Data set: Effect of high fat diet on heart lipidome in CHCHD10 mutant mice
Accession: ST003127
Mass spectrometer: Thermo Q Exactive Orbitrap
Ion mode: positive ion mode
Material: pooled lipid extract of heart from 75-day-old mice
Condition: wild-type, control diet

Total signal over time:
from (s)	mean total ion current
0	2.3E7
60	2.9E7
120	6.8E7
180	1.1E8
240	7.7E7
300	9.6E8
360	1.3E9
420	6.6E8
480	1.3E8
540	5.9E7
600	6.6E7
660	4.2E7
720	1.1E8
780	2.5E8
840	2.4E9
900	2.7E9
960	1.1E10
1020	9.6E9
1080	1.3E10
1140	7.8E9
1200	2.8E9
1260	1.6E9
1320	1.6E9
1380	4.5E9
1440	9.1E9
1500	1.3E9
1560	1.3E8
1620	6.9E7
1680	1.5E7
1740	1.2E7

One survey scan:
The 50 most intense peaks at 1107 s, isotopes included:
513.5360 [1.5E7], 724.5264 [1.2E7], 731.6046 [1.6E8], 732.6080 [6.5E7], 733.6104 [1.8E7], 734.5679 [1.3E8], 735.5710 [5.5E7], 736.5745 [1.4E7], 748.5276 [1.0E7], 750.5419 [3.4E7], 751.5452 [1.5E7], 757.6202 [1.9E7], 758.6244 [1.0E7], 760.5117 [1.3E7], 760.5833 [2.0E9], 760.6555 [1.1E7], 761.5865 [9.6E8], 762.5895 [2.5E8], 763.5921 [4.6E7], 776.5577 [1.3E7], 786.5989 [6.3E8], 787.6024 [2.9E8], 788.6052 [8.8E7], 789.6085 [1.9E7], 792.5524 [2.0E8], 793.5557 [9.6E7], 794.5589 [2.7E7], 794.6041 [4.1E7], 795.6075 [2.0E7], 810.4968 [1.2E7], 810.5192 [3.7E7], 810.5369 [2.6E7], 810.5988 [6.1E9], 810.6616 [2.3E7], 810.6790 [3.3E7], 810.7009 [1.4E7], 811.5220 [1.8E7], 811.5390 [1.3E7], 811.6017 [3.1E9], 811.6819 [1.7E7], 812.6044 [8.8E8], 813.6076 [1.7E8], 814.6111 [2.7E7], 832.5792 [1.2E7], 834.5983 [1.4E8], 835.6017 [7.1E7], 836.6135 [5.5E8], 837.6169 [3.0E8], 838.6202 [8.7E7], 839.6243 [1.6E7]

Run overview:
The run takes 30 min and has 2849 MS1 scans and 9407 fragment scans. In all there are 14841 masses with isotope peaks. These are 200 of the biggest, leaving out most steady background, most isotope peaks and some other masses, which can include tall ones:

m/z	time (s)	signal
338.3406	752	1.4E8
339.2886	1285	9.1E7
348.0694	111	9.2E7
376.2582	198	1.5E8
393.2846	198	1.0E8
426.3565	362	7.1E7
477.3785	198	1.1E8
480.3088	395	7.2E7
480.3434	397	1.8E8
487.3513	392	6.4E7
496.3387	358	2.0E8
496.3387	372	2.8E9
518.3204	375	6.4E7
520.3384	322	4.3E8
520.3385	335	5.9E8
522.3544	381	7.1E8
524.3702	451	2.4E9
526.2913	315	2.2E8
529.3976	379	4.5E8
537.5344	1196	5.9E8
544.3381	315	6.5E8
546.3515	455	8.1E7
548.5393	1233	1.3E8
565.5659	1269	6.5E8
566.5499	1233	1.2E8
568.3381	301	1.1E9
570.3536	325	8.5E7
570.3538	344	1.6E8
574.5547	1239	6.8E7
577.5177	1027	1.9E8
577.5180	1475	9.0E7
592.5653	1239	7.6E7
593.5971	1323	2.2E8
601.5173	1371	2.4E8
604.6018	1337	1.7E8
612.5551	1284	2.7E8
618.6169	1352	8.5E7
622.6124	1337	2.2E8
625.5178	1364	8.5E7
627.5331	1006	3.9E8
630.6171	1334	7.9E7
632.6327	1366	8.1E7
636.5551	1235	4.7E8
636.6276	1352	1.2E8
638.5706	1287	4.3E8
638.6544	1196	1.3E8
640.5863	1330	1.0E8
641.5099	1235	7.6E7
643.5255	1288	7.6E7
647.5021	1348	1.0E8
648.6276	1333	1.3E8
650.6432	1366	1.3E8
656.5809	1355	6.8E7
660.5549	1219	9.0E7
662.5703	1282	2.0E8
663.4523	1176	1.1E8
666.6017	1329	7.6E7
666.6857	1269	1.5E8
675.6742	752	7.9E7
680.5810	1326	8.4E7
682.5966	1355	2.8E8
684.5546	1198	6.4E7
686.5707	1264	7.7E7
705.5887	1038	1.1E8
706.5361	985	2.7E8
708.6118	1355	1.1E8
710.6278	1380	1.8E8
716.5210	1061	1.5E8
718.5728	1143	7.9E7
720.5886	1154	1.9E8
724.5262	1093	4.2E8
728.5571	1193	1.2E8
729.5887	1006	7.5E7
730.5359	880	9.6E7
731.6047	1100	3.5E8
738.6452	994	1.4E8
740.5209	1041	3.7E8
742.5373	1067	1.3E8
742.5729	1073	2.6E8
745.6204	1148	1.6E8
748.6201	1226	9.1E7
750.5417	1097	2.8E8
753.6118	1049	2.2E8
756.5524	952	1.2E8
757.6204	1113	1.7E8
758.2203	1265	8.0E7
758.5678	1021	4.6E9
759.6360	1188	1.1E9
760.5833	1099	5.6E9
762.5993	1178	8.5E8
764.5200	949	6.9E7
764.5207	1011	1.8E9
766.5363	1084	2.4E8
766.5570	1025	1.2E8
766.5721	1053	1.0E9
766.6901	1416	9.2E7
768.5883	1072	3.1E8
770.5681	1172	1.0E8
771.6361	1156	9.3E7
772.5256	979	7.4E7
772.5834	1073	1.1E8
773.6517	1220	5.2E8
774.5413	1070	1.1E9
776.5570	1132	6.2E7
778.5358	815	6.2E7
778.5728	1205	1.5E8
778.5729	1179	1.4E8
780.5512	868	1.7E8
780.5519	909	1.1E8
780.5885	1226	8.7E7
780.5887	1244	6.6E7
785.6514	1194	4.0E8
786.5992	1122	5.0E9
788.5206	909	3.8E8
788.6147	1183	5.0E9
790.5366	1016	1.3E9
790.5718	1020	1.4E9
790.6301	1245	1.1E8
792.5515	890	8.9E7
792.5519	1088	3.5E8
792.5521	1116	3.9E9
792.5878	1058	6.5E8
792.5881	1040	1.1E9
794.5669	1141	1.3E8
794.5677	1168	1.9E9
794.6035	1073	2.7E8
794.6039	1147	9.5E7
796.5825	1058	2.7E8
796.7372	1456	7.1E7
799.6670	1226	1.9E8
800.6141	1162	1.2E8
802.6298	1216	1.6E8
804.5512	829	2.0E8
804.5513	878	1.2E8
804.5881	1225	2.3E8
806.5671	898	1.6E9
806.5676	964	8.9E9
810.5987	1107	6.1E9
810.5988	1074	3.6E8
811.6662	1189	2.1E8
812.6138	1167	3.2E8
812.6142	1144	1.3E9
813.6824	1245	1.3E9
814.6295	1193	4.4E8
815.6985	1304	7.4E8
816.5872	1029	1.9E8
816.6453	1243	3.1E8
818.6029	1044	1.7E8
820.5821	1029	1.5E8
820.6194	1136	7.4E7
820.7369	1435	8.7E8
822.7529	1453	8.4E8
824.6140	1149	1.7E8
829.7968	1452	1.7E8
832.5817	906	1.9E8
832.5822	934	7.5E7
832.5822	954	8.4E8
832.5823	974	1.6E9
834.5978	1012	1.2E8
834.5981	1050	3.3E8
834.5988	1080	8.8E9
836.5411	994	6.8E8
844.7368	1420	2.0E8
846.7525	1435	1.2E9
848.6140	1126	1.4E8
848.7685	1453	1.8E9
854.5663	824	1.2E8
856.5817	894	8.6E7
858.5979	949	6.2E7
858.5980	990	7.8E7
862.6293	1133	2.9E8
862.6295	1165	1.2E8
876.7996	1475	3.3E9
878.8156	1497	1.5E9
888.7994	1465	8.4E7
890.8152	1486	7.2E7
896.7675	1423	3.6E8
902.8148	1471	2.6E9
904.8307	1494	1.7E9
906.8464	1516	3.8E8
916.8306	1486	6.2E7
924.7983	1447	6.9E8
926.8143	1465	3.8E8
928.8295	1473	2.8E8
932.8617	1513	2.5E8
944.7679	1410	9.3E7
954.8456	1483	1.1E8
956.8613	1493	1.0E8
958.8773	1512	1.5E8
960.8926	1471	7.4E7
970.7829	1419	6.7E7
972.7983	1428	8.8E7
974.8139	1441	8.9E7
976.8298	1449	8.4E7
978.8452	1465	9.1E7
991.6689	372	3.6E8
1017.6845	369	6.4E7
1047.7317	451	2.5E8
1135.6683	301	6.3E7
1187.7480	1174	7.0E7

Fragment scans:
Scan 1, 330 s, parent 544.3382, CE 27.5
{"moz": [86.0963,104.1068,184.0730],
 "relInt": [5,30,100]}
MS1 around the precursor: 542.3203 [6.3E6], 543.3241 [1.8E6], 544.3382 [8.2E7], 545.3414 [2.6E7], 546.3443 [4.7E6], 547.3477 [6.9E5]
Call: Lipid: LPC 20:4 (C28H50NO7P, [M+H]+).
Assigned peaks:
  104.1068 = C5H14NO+
  86.0963 = C5H12N+

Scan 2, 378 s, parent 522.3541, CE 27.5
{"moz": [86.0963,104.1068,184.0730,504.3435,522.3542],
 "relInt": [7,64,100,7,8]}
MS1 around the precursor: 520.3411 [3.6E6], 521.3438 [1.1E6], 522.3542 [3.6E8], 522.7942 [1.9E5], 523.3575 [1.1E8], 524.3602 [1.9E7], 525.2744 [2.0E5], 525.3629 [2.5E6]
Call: Lipid: LPC 18:1 (C26H52NO7P, [M+H]+).
Assigned peaks:
  522.3542 = precursor
  504.3435 = C26H51NO6P+ loss of H2O
  104.1068 = C5H14NO+
  86.0963 = C5H12N+

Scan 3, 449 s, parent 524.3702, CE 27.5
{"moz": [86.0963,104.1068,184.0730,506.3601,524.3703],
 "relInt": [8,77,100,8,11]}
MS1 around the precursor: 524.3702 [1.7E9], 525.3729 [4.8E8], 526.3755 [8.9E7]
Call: Lipid: LPC 18:0 (C26H54NO7P, [M+H]+).
Assigned peaks:
  524.3703 = precursor
  506.3601 = C26H53NO6P+ loss of H2O
  104.1068 = C5H14NO+
  86.0963 = C5H12N+

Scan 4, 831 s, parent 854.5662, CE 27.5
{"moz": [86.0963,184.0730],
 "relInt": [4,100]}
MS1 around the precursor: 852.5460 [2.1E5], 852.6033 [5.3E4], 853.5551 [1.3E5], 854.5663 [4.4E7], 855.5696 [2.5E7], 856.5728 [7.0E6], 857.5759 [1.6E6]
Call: Lipid PC 42:10 (C50H80NO8P, [M+H]+); chains and positions are not fixed.
Assigned peaks:
  86.0963 = C5H12N+

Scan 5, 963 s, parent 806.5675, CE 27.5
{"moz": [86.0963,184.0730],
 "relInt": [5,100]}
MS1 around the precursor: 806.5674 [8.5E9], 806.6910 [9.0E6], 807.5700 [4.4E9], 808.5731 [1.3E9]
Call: Lipid PC 38:6 (C46H80NO8P, [M+H]+); chains and positions are not fixed.
Assigned peaks:
  86.0963 = C5H12N+

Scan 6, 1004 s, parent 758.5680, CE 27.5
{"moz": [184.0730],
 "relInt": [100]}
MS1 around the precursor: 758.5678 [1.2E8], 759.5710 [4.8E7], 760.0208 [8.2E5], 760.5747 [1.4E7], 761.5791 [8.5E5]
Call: Lipid PC 34:2 (C42H80NO8P, [M+H]+); chains and positions are not fixed.

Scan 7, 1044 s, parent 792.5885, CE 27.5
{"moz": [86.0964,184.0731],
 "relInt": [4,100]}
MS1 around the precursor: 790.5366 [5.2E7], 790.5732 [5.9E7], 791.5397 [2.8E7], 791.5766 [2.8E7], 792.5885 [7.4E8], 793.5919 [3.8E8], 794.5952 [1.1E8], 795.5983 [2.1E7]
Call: Probably PC O-38:6, C46H82NO7P, as [M+H]+.
Assigned peaks:
  86.0964 = C5H12N+

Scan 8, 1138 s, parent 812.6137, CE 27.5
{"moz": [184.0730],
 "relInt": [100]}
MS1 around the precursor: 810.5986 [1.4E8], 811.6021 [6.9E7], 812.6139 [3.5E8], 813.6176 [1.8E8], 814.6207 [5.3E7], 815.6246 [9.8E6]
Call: Lipid PC 38:3 (C46H86NO8P, [M+H]+); chains and positions are not fixed.

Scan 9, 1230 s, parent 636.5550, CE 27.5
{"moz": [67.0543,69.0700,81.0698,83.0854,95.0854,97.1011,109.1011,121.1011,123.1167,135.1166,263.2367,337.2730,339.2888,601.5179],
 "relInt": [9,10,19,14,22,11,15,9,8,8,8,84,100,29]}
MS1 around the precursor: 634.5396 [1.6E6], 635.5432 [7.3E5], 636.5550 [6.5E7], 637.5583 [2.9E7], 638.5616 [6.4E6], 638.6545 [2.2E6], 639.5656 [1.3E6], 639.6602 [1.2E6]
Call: DG 18:1_18:2, C39H70O5, [M+NH4]+; diacylglycerol by its class-specific fragments.
Assigned peaks:
  601.5179 = C39H69O4+ loss of H2O + NH3
  339.2888 = C21H39O3+
  337.2730 = C21H37O3+
  263.2367 = C18H31O+
  135.1166 = C10H15+
  123.1167 = C9H15+
  121.1011 = C9H13+
  109.1011 = C8H13+
  97.1011 = C7H13+
  95.0854 = C7H11+
  83.0854 = C6H11+
  81.0698 = C6H9+
  69.0700 = C5H9+
  67.0543 = C5H7+

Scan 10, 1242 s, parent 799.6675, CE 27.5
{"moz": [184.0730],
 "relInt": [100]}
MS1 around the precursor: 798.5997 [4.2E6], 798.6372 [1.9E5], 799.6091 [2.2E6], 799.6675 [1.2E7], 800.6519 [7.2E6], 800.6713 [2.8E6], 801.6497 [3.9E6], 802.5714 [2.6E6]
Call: Lipid SM 41:2;O2 (C46H91N2O6P, [M+H]+); chains and positions are not fixed.

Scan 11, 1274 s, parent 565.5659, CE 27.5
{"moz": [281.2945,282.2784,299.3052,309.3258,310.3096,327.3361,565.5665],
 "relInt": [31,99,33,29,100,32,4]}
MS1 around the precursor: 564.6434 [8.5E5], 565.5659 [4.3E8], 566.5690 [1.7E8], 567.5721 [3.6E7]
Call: Likely N-[2-(hexadecanoylamino)ethyl]octadecanamide, CCCCCCCCCCCCCCCCCC(=O)NCCNC(=O)CCCCCCCCCCCCCCC or a close isomer (C36H72N2O2, [M+H]+). Likely class: Fatty Acyls.
Assigned peaks:
  565.5665 = precursor
  327.3361 = C20H43N2O+
  310.3096 = C20H40NO+
  309.3258 = C20H41N2+
  299.3052 = C18H39N2O+
  282.2784 = C18H36NO+
  281.2945 = C18H37N2+

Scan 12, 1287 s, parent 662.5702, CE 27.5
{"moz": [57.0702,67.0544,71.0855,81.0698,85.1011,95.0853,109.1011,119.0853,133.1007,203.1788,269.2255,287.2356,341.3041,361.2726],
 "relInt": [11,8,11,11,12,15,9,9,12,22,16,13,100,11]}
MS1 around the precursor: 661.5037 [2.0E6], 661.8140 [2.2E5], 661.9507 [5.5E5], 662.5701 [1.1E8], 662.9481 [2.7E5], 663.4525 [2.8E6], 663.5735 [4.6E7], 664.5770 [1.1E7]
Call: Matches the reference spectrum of DG 18:0_20:4: C41H72O5, ion [M+NH4]+.
Assigned peaks:
  361.2726 = C23H37O3+
  341.3041 = C21H41O3+
  287.2356 = C20H31O+
  269.2255 = C20H29+
  203.1788 = C15H23+
  133.1007 = C10H13+
  119.0853 = C9H11+
  109.1011 = C8H13+
  95.0853 = C7H11+

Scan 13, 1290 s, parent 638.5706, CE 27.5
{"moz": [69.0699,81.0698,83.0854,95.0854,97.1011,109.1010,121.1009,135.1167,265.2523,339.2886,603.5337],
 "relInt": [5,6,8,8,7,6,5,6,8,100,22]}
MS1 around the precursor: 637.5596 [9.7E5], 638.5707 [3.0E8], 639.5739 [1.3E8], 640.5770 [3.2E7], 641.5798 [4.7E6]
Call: Lipid: DG 18:1_18:1 (C39H72O5, [M+NH4]+).
Assigned peaks:
  603.5337 = C39H71O4+ loss of H2O + NH3
  339.2886 = C21H39O3+
  265.2523 = C18H33O+
  135.1167 = C10H15+
  121.1009 = C9H13+
  109.1010 = C8H13+
  97.1011 = C7H13+
  95.0854 = C7H11+
  83.0854 = C6H11+
  81.0698 = C6H9+
  69.0699 = C5H9+

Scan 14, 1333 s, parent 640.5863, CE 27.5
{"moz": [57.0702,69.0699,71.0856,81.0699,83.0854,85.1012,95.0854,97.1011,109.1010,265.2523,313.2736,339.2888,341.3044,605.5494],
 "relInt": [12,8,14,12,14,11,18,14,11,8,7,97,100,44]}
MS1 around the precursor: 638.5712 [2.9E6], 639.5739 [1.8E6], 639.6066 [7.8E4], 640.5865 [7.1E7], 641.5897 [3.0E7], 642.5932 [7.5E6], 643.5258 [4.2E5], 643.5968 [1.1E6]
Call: Fragments are those of a diacylglycerol. Mass fits DG 18:0_18:1, C39H74O5, as [M+NH4]+. Double-bond positions are not determined.
Assigned peaks:
  605.5494 = C39H73O4+ loss of H2O + NH3
  341.3044 = C21H41O3+
  339.2888 = C21H39O3+
  313.2736 = C19H37O3+
  265.2523 = C18H33O+
  109.1010 = C8H13+
  97.1011 = C7H13+
  95.0854 = C7H11+
  85.1012 = C6H13+
  83.0854 = C6H11+
  81.0699 = C6H9+
  71.0856 = C5H11+
  69.0699 = C5H9+
  57.0702 = C4H9+

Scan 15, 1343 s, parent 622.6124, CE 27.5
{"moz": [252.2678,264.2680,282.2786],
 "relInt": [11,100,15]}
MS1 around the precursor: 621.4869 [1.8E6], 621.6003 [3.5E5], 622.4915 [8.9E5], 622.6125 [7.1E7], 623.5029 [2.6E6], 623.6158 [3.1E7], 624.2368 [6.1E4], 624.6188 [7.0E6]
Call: Level 3: Cer 18:1;O2/22:0 | C40H79NO3 | [M+H]+.
Assigned peaks:
  282.2786 = C18H36NO+
  264.2680 = C18H34N+
  252.2678 = C17H34N+

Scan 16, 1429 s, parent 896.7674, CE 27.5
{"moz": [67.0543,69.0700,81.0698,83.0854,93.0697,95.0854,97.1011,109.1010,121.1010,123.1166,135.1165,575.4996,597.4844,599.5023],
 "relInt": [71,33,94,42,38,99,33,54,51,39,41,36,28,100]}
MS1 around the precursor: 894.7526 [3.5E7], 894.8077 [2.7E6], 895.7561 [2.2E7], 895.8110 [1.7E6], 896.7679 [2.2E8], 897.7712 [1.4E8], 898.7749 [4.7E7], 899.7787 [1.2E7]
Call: [M+NH4]+ of TG 54:6, C57H98O6 (rule-based lipid annotation).
Assigned peaks:
  599.5023 = C39H67O4+
  135.1165 = C10H15+
  123.1166 = C9H15+
  121.1010 = C9H13+
  109.1010 = C8H13+
  97.1011 = C7H13+
  95.0854 = C7H11+
  93.0697 = C7H9+
  83.0854 = C6H11+
  81.0698 = C6H9+
  69.0700 = C5H9+
  67.0543 = C5H7+

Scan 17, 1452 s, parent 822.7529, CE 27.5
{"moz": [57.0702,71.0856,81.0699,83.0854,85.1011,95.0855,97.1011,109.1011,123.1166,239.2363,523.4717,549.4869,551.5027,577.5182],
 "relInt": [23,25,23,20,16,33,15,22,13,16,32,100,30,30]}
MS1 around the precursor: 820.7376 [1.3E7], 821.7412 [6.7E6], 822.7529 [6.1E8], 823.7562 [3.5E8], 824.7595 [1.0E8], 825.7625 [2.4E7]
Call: [M+NH4]+ of TG 48:1, C51H96O6 (rule-based lipid annotation).
Assigned peaks:
  577.5182 = C37H69O4+
  551.5027 = C35H67O4+
  549.4869 = C35H65O4+
  523.4717 = C33H63O4+
  239.2363 = C16H31O+
  123.1166 = C9H15+
  109.1011 = C8H13+
  97.1011 = C7H13+
  95.0855 = C7H11+
  85.1011 = C6H13+
  83.0854 = C6H11+
  81.0699 = C6H9+
  71.0856 = C5H11+
  57.0702 = C4H9+

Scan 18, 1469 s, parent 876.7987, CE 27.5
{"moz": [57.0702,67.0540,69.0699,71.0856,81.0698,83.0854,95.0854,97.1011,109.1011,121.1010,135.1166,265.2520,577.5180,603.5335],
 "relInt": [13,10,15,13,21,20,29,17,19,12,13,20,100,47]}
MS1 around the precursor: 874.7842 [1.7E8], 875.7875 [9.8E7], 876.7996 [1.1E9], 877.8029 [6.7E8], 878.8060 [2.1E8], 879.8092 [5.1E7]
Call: triacylglycerol; TG 52:2; C55H102O6; [M+NH4]+.
Assigned peaks:
  603.5335 = C39H71O4+
  577.5180 = C37H69O4+
  265.2520 = C18H33O+
  135.1166 = C10H15+
  121.1010 = C9H13+
  109.1011 = C8H13+
  97.1011 = C7H13+
  95.0854 = C7H11+
  83.0854 = C6H11+
  81.0698 = C6H9+
  71.0856 = C5H11+
  69.0699 = C5H9+
  67.0540 = C5H7+
  57.0702 = C4H9+

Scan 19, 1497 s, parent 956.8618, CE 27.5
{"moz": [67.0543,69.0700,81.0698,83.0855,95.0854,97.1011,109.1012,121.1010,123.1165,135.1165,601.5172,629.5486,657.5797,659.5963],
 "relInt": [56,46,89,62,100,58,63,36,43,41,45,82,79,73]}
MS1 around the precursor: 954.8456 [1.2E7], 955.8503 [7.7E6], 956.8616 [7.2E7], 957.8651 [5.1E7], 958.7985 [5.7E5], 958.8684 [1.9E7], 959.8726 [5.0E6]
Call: Level 3: TG 58:4 | C61H110O6 | [M+NH4]+.
Assigned peaks:
  659.5963 = C43H79O4+
  657.5797 = C43H77O4+
  629.5486 = C41H73O4+
  601.5172 = C39H69O4+
  135.1165 = C10H15+
  123.1165 = C9H15+
  121.1010 = C9H13+
  109.1012 = C8H13+
  97.1011 = C7H13+
  95.0854 = C7H11+
  83.0855 = C6H11+
  81.0698 = C6H9+
  69.0700 = C5H9+
  67.0543 = C5H7+

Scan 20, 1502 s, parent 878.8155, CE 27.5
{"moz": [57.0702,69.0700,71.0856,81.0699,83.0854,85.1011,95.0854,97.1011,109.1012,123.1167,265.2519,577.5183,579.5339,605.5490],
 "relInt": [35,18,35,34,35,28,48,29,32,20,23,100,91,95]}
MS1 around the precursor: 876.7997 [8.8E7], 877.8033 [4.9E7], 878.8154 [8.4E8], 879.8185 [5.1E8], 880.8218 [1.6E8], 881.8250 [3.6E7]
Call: Level 3: TG 52:1 | C55H104O6 | [M+NH4]+.
Assigned peaks:
  605.5490 = C39H73O4+
  579.5339 = C37H71O4+
  577.5183 = C37H69O4+
  265.2519 = C18H33O+
  123.1167 = C9H15+
  109.1012 = C8H13+
  97.1011 = C7H13+
  95.0854 = C7H11+
  85.1011 = C6H13+
  83.0854 = C6H11+
  81.0699 = C6H9+
  71.0856 = C5H11+
  69.0700 = C5H9+
  57.0702 = C4H9+

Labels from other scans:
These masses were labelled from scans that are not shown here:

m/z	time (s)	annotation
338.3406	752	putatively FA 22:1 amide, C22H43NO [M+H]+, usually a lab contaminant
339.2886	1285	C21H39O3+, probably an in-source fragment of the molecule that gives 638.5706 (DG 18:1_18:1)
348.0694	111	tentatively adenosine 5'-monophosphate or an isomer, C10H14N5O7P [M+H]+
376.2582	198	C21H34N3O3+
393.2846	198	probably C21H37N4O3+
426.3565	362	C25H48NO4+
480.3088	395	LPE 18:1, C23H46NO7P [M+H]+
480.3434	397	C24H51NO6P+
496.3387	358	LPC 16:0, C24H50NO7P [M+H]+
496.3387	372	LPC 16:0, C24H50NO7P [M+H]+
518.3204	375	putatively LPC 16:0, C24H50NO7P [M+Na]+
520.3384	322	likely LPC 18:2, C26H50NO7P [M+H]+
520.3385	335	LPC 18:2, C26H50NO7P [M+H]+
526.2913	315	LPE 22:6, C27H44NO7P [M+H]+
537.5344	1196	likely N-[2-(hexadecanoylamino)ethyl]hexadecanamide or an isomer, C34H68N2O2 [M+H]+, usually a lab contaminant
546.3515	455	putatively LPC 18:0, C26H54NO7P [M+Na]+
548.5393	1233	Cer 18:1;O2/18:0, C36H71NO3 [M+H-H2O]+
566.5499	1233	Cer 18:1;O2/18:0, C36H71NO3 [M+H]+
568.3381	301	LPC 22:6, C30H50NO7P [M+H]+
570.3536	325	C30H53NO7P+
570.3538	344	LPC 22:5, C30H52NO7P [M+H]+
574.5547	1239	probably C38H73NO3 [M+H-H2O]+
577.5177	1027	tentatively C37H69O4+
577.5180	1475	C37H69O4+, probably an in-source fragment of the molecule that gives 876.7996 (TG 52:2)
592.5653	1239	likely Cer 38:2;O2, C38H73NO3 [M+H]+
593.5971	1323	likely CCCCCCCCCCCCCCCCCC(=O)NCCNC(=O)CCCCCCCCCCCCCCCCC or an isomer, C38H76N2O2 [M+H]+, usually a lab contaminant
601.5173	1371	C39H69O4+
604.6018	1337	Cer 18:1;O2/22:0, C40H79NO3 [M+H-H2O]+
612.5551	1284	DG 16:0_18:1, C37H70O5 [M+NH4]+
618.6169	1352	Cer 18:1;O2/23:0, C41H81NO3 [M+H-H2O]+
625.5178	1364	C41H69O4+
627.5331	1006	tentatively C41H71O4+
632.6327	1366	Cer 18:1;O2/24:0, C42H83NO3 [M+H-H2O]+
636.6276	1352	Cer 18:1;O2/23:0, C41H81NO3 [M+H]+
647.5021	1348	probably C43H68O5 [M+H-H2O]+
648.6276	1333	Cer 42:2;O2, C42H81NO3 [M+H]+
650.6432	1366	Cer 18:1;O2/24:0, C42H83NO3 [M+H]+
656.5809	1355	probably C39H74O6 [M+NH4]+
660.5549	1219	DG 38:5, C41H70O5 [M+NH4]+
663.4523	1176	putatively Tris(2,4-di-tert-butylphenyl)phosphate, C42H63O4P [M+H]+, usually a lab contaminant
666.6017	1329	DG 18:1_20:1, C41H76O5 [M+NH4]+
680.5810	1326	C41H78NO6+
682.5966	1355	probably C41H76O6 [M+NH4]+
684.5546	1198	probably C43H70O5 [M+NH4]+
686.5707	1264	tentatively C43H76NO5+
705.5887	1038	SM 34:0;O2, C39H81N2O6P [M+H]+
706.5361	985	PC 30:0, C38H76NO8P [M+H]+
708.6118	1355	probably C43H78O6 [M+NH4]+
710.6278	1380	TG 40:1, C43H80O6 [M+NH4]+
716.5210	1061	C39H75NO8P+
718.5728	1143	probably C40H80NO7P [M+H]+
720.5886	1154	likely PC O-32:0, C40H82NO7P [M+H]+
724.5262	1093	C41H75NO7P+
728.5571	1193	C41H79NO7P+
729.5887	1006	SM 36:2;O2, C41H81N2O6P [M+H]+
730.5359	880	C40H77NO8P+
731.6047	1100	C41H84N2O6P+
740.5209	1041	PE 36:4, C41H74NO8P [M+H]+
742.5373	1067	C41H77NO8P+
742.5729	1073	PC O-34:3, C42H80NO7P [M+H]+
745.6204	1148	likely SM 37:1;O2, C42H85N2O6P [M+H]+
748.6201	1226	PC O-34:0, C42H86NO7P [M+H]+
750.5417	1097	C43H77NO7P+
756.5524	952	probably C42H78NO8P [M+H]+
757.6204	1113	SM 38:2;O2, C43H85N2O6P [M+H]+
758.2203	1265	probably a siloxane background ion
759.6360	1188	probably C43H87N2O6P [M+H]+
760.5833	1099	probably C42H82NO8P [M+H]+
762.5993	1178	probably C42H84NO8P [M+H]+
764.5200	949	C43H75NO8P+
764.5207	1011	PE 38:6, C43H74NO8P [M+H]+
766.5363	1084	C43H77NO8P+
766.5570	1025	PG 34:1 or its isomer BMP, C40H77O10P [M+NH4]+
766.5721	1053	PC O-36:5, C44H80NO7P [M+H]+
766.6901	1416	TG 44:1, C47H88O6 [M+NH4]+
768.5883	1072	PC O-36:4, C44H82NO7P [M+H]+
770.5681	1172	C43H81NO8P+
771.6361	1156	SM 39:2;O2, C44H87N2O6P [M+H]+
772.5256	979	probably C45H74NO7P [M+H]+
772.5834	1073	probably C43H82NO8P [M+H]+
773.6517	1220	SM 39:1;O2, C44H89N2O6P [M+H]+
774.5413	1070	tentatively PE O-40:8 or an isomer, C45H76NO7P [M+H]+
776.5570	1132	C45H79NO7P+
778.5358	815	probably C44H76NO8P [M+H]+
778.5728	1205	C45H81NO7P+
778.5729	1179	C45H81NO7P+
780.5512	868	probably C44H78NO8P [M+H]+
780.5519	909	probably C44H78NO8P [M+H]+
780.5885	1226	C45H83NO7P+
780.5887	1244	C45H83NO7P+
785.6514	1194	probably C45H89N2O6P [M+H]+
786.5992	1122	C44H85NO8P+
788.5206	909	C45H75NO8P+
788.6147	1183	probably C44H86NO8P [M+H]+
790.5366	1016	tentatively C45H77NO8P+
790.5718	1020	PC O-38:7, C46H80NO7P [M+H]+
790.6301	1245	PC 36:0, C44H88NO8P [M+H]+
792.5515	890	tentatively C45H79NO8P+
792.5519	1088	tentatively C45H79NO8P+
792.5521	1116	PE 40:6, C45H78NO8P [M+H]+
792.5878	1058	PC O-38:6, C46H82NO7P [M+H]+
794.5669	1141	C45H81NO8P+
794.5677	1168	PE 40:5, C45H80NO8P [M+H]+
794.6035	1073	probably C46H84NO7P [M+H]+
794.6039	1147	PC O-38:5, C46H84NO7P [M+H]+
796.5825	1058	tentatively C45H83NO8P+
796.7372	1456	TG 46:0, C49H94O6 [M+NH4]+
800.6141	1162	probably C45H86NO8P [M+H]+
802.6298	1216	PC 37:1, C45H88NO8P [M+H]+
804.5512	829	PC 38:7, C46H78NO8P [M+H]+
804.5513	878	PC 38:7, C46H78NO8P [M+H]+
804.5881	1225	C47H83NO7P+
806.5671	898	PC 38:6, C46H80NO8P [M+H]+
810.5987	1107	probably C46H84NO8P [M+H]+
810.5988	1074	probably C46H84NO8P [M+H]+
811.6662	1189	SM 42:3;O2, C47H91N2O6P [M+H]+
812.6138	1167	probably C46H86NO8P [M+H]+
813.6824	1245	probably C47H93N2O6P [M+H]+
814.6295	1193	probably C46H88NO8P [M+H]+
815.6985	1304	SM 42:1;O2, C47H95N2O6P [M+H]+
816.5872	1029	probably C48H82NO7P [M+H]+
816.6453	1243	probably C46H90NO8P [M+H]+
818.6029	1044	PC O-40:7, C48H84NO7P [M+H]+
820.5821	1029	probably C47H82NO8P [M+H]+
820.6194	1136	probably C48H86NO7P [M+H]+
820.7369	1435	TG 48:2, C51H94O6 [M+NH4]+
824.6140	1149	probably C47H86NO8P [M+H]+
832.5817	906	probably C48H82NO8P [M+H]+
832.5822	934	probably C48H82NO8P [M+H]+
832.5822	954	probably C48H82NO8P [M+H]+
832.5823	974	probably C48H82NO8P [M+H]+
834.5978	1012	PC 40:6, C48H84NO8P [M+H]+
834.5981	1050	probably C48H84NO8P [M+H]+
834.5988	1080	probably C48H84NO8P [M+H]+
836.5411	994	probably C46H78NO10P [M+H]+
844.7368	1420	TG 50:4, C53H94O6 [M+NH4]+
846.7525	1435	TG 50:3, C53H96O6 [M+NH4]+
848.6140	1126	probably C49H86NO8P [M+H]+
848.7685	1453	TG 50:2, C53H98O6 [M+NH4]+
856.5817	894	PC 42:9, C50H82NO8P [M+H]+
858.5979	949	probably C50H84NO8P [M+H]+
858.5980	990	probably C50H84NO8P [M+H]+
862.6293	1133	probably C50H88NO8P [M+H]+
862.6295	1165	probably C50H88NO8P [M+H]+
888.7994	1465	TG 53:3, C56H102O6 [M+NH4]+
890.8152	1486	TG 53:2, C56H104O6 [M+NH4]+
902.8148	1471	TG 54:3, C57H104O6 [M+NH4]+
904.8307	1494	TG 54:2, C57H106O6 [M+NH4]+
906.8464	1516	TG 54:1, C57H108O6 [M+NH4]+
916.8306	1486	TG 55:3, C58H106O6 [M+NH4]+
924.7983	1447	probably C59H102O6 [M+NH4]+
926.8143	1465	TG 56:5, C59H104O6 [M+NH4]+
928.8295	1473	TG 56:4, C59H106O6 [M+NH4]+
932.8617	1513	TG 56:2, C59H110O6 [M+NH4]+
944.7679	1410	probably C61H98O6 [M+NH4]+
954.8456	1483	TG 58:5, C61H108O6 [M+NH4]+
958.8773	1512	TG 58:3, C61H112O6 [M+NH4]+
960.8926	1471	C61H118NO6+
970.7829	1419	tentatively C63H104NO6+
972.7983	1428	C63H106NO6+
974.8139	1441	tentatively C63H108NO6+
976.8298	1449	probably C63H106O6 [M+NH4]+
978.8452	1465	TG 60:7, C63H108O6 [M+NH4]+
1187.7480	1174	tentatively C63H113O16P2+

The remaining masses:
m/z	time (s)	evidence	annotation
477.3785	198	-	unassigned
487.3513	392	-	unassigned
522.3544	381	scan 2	LPC 18:1, C26H52NO7P [M+H]+
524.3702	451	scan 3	LPC 18:0, C26H54NO7P [M+H]+
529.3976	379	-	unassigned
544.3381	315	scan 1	LPC 20:4, C28H50NO7P [M+H]+
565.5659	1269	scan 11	likely N-[2-(hexadecanoylamino)ethyl]octadecanamide or an isomer, C36H72N2O2 [M+H]+, usually a lab contaminant
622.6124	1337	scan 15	Cer 18:1;O2/22:0, C40H79NO3 [M+H]+
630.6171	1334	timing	probably [M+H-H2O]+ of the molecule that gives 648.6276 (Cer 42:2;O2)
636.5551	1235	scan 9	DG 18:1_18:2, C39H70O5 [M+NH4]+
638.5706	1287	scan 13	DG 18:1_18:1, C39H72O5 [M+NH4]+
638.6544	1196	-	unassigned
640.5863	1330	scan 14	DG 18:0_18:1, C39H74O5 [M+NH4]+
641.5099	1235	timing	probably [M+Na]+ of the molecule that gives 636.5551 (DG 18:1_18:2)
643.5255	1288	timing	probably [M+Na]+ of the molecule that gives 638.5706 (DG 18:1_18:1)
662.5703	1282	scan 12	putatively DG 18:0_20:4, C41H72O5 [M+NH4]+
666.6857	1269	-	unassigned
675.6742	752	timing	probably [2M+H]+ of the molecule that gives 338.3406 (putatively FA 22:1 amide), usually a lab contaminant
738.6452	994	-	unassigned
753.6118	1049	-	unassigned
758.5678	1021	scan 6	PC 34:2, C42H80NO8P [M+H]+
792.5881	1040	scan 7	likely PC O-38:6, C46H82NO7P [M+H]+
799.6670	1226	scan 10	SM 41:2;O2, C46H91N2O6P [M+H]+
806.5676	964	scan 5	PC 38:6, C46H80NO8P [M+H]+
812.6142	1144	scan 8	PC 38:3, C46H86NO8P [M+H]+
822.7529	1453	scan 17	TG 48:1, C51H96O6 [M+NH4]+
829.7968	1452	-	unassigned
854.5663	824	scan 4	PC 42:10, C50H80NO8P [M+H]+
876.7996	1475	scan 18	TG 52:2, C55H102O6 [M+NH4]+
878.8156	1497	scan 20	TG 52:1, C55H104O6 [M+NH4]+
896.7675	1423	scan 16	TG 54:6, C57H98O6 [M+NH4]+
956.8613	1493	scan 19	TG 58:4, C61H110O6 [M+NH4]+
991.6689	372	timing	probably [2M+H]+ of the molecule that gives 496.3387 (LPC 16:0)
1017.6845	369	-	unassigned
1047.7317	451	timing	probably [2M+H]+ of the molecule that gives 524.3702 (LPC 18:0)
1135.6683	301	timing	probably [2M+H]+ of the molecule that gives 568.3381 (LPC 22:6)

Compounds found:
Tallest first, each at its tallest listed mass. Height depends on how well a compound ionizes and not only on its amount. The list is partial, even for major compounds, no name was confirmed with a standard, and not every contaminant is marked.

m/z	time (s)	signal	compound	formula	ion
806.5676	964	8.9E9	PC 38:6	C46H80NO8P	[M+H]+
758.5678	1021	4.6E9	PC 34:2	C42H80NO8P	[M+H]+
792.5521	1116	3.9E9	PE 40:6	C45H78NO8P	[M+H]+
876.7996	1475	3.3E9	TG 52:2	C55H102O6	[M+NH4]+
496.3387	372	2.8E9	LPC 16:0	C24H50NO7P	[M+H]+
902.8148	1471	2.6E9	TG 54:3	C57H104O6	[M+NH4]+
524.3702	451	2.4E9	LPC 18:0	C26H54NO7P	[M+H]+
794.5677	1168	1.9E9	PE 40:5	C45H80NO8P	[M+H]+
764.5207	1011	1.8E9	PE 38:6	C43H74NO8P	[M+H]+
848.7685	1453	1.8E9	TG 50:2	C53H98O6	[M+NH4]+
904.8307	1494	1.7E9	TG 54:2	C57H106O6	[M+NH4]+
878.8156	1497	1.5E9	TG 52:1	C55H104O6	[M+NH4]+
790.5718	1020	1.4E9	PC O-38:7	C46H80NO7P	[M+H]+
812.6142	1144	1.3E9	PC 38:3	C46H86NO8P	[M+H]+
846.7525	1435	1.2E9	TG 50:3	C53H96O6	[M+NH4]+
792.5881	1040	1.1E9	likely PC O-38:6	C46H82NO7P	[M+H]+
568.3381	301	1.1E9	LPC 22:6	C30H50NO7P	[M+H]+
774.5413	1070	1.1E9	tentatively PE O-40:8 or an isomer	C45H76NO7P	[M+H]+
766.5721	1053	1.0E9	PC O-36:5	C44H80NO7P	[M+H]+
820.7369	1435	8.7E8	TG 48:2	C51H94O6	[M+NH4]+
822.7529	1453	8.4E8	TG 48:1	C51H96O6	[M+NH4]+
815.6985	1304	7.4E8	SM 42:1;O2	C47H95N2O6P	[M+H]+
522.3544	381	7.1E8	LPC 18:1	C26H52NO7P	[M+H]+
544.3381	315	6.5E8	LPC 20:4	C28H50NO7P	[M+H]+
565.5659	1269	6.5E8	likely N-[2-(hexadecanoylamino)ethyl]octadecanamide or an isomer, usually a lab contaminant	C36H72N2O2	[M+H]+
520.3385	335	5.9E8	LPC 18:2	C26H50NO7P	[M+H]+
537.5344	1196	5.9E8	likely N-[2-(hexadecanoylamino)ethyl]hexadecanamide or an isomer, usually a lab contaminant	C34H68N2O2	[M+H]+
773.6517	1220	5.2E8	SM 39:1;O2	C44H89N2O6P	[M+H]+
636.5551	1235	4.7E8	DG 18:1_18:2	C39H70O5	[M+NH4]+
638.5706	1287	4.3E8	DG 18:1_18:1	C39H72O5	[M+NH4]+
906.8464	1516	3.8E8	TG 54:1	C57H108O6	[M+NH4]+
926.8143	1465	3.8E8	TG 56:5	C59H104O6	[M+NH4]+
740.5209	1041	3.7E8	PE 36:4	C41H74NO8P	[M+H]+
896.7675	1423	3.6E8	TG 54:6	C57H98O6	[M+NH4]+
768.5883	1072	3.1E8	PC O-36:4	C44H82NO7P	[M+H]+
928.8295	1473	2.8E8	TG 56:4	C59H106O6	[M+NH4]+
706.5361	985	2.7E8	PC 30:0	C38H76NO8P	[M+H]+
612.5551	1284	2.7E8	DG 16:0_18:1	C37H70O5	[M+NH4]+
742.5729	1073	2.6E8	PC O-34:3	C42H80NO7P	[M+H]+
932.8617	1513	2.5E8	TG 56:2	C59H110O6	[M+NH4]+
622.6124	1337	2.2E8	Cer 18:1;O2/22:0	C40H79NO3	[M+H]+
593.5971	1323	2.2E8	likely CCCCCCCCCCCCCCCCCC(=O)NCCNC(=O)CCCCCCCCCCCCCCCCC or an isomer, usually a lab contaminant	C38H76N2O2	[M+H]+
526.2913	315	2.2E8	LPE 22:6	C27H44NO7P	[M+H]+
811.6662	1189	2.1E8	SM 42:3;O2	C47H91N2O6P	[M+H]+
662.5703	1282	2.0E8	putatively DG 18:0_20:4	C41H72O5	[M+NH4]+
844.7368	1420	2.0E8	TG 50:4	C53H94O6	[M+NH4]+
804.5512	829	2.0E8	PC 38:7	C46H78NO8P	[M+H]+
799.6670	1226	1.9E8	SM 41:2;O2	C46H91N2O6P	[M+H]+
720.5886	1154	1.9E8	likely PC O-32:0	C40H82NO7P	[M+H]+
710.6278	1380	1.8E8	TG 40:1	C43H80O6	[M+NH4]+
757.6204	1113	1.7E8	SM 38:2;O2	C43H85N2O6P	[M+H]+
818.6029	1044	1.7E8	PC O-40:7	C48H84NO7P	[M+H]+
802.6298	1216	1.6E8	PC 37:1	C45H88NO8P	[M+H]+
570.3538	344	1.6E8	LPC 22:5	C30H52NO7P	[M+H]+
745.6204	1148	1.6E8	likely SM 37:1;O2	C42H85N2O6P	[M+H]+
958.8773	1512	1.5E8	TG 58:3	C61H112O6	[M+NH4]+
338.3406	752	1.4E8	putatively FA 22:1 amide, usually a lab contaminant	C22H43NO	[M+H]+
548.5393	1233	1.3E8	Cer 18:1;O2/18:0	C36H71NO3	[M+H-H2O]+
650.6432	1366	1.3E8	Cer 18:1;O2/24:0	C42H83NO3	[M+H]+
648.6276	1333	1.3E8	Cer 42:2;O2	C42H81NO3	[M+H]+
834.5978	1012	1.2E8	PC 40:6	C48H84NO8P	[M+H]+
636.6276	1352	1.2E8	Cer 18:1;O2/23:0	C41H81NO3	[M+H]+
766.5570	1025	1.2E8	PG 34:1 or its isomer BMP	C40H77O10P	[M+NH4]+
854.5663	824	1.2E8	PC 42:10	C50H80NO8P	[M+H]+
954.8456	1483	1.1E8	TG 58:5	C61H108O6	[M+NH4]+
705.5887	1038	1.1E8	SM 34:0;O2	C39H81N2O6P	[M+H]+
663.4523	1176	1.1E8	putatively Tris(2,4-di-tert-butylphenyl)phosphate, usually a lab contaminant	C42H63O4P	[M+H]+
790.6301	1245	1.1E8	PC 36:0	C44H88NO8P	[M+H]+
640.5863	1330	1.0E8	DG 18:0_18:1	C39H74O5	[M+NH4]+
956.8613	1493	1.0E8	TG 58:4	C61H110O6	[M+NH4]+